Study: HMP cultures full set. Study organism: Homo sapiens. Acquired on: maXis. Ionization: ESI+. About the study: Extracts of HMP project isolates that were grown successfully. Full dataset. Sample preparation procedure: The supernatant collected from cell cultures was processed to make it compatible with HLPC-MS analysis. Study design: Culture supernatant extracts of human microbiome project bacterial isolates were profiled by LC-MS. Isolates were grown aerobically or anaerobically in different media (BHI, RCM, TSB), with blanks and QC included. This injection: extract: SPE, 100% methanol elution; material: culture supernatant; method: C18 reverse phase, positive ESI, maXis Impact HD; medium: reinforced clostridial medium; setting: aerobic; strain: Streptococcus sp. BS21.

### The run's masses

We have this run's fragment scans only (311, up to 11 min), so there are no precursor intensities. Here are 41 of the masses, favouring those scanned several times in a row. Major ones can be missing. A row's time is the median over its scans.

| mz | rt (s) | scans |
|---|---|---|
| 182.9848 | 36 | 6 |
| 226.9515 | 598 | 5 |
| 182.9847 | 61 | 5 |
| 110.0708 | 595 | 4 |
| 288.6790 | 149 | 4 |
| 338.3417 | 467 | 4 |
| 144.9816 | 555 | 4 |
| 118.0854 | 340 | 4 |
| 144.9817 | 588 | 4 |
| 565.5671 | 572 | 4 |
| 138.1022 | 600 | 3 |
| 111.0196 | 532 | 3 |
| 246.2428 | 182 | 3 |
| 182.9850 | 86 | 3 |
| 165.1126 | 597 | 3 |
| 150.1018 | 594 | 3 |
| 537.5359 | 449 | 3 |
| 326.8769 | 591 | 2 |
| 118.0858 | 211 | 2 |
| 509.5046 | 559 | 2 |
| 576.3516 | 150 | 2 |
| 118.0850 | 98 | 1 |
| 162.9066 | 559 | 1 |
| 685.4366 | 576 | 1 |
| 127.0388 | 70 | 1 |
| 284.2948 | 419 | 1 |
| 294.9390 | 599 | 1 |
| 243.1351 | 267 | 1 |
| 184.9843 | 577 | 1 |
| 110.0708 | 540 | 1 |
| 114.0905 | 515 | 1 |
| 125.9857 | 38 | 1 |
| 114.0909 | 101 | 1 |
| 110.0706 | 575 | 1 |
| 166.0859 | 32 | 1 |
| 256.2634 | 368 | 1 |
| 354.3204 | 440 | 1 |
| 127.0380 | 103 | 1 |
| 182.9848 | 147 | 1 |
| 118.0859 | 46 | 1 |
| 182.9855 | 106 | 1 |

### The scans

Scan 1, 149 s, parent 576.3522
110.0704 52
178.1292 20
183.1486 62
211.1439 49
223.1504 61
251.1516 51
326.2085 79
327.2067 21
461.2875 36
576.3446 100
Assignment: Ion C28H46N7O6+, likely [M+H]+ of C28H45N7O6; structure open. Confidence 0.94.
Possible structures for C28H45N7O6 [M+H]+ (probability): CC(C)CC(NC(=O)C1CCCN1C(=O)C(CC(C)C)NC(=O)C(N)Cc1cnc[nH]1)C(=O)N1CCCC1C(=O)O: 0.13 | CCC(C)C(NC(=O)C1CCCN1C(=O)C(NC(=O)C(N)Cc1cnc[nH]1)C(C)CC)C(=O)N1CCCC1C(=O)O (in silico): 0.04 | CCC(C)C(NC(=O)C(N)Cc1cnc[nH]1)C(=O)N1CCCC1C(=O)NC(CC(C)C)C(=O)N1CCCC1C(=O)O (in silico): 0.03 | other: 0.80
Peak assignments: m/z 110.0704 C5H8N3+ | m/z 178.1292 C5H16N5O2+ | m/z 183.1486 C10H19N2O+ | m/z 211.1439 C11H19N2O2+ | m/z 223.1504 C6H19N6O3+ | m/z 251.1516 C14H21NO3+• | m/z 327.2067 C20H27N2O2+ | m/z 576.3446 precursor

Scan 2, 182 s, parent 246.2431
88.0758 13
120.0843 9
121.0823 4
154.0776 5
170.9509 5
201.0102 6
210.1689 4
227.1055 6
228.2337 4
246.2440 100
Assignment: Ion C14H32NO2+, likely [M+H]+ of C14H31NO2; structure open.

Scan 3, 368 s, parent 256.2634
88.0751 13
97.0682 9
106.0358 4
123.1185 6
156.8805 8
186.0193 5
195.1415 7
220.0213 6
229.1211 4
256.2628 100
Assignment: Ion C16H34NO+, likely [M+H]+ of C16H33NO; structure open.

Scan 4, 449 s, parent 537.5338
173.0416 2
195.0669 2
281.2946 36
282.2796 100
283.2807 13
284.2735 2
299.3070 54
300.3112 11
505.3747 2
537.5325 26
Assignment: Tentatively N-[2-(hexadecanoylamino)ethyl]hexadecanamide, CCCCCCCCCCCCCCCC(=O)NCCNC(=O)CCCCCCCCCCCCCCC or a related isomer (C34H68N2O2, [M+H]+). Confidence 0.67. Class: Fatty Acyls.
Peak assignments: m/z 281.2946 C18H37N2+ | m/z 282.2796 C18H36NO+ | m/z 299.3070 C18H39N2O+ | m/z 537.5325 precursor

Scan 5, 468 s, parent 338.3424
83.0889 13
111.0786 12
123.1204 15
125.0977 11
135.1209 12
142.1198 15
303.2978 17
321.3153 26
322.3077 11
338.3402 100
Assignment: Probably FA 22:1 amide, C22H43NO, as [M+H]+.

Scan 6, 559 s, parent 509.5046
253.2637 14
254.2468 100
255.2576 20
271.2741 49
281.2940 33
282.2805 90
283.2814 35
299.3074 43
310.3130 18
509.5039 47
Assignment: [M+H]+ of C32H64N2O2; probably N-[2-(tetradecanoylamino)ethyl]hexadecanamide, CCCCCCCCCCCCCCCC(=O)NCCNC(=O)CCCCCCCCCCCCC or a near isomer. This scan alone may not settle the call. Confidence 0.74.
Peak assignments: m/z 253.2637 C16H33N2+ | m/z 254.2468 C16H32NO+ | m/z 271.2741 C16H35N2O+ | m/z 281.2940 C18H37N2+ | m/z 282.2805 C18H36NO+ | m/z 509.5039 precursor

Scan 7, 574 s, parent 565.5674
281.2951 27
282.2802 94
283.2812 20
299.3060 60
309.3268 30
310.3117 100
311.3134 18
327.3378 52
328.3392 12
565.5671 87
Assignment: [M+H]+ of C36H72N2O2; probably N-[2-(hexadecanoylamino)ethyl]octadecanamide, CCCCCCCCCCCCCCCCCC(=O)NCCNC(=O)CCCCCCCCCCCCCCC or a near isomer. Confidence 0.73. Class: Fatty Acyls.
Peak assignments: m/z 281.2951 C18H37N2+ | m/z 282.2802 C18H36NO+ | m/z 299.3060 C18H39N2O+ | m/z 309.3268 C20H41N2+ | m/z 310.3117 C20H40NO+ | m/z 327.3378 C20H43N2O+ | m/z 565.5671 precursor

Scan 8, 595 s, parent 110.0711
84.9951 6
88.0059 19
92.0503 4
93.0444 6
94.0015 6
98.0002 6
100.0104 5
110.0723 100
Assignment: Ion C5H8N3+, likely [M+H]+ of C5H7N3; structure open.

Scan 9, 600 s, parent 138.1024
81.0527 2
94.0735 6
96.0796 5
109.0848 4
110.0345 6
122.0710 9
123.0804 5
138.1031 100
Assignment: Ion C7H12N3+, likely [M+H]+ of C7H11N3; structure open.

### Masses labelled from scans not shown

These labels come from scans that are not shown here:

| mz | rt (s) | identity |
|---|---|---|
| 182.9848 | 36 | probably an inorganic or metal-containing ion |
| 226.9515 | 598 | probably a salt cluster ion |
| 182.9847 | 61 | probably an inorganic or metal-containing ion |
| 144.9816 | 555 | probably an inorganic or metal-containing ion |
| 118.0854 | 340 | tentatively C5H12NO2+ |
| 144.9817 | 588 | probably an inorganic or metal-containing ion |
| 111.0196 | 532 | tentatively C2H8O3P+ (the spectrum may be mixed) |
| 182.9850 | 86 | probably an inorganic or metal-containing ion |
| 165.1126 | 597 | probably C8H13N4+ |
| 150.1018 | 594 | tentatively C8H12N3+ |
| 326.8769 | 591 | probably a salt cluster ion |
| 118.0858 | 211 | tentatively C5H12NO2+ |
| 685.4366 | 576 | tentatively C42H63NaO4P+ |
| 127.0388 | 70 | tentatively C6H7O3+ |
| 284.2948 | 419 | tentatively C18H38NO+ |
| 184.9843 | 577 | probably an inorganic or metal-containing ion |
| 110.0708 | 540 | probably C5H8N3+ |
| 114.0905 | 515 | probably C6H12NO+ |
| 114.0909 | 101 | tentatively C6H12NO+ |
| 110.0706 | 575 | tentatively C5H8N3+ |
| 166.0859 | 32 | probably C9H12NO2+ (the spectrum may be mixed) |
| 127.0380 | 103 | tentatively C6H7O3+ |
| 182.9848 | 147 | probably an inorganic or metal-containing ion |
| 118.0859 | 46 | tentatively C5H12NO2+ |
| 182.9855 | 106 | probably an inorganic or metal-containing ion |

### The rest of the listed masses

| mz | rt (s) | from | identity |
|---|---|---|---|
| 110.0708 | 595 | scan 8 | probably C5H7N3 [M+H]+ |
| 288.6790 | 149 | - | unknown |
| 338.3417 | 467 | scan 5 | likely FA 22:1 amide, C22H43NO [M+H]+, usually a lab contaminant |
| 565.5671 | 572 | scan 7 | likely N-[2-(hexadecanoylamino)ethyl]octadecanamide or an isomer, C36H72N2O2 [M+H]+, usually a lab contaminant |
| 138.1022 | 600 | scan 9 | probably C7H11N3 [M+H]+ |
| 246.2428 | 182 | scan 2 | probably C14H31NO2 [M+H]+ |
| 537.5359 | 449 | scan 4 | tentatively N-[2-(hexadecanoylamino)ethyl]hexadecanamide or an isomer, C34H68N2O2 [M+H]+, usually a lab contaminant |
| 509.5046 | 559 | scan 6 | likely N-[2-(tetradecanoylamino)ethyl]hexadecanamide or an isomer, C32H64N2O2 [M+H]+, usually a lab contaminant |
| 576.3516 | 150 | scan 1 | probably C28H45N7O6 [M+H]+ |
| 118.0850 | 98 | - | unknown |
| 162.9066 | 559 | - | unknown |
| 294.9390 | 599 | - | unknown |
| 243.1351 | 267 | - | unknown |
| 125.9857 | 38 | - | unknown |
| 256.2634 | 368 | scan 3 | probably C16H33NO [M+H]+ |
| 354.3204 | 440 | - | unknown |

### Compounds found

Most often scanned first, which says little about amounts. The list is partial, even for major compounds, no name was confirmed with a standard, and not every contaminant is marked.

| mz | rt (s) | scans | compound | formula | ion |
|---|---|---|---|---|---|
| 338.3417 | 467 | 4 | likely FA 22:1 amide, usually a lab contaminant | C22H43NO | [M+H]+ |
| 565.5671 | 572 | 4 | likely N-[2-(hexadecanoylamino)ethyl]octadecanamide or an isomer, usually a lab contaminant | C36H72N2O2 | [M+H]+ |
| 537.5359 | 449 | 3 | tentatively N-[2-(hexadecanoylamino)ethyl]hexadecanamide or an isomer, usually a lab contaminant | C34H68N2O2 | [M+H]+ |
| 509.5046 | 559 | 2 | likely N-[2-(tetradecanoylamino)ethyl]hexadecanamide or an isomer, usually a lab contaminant | C32H64N2O2 | [M+H]+ |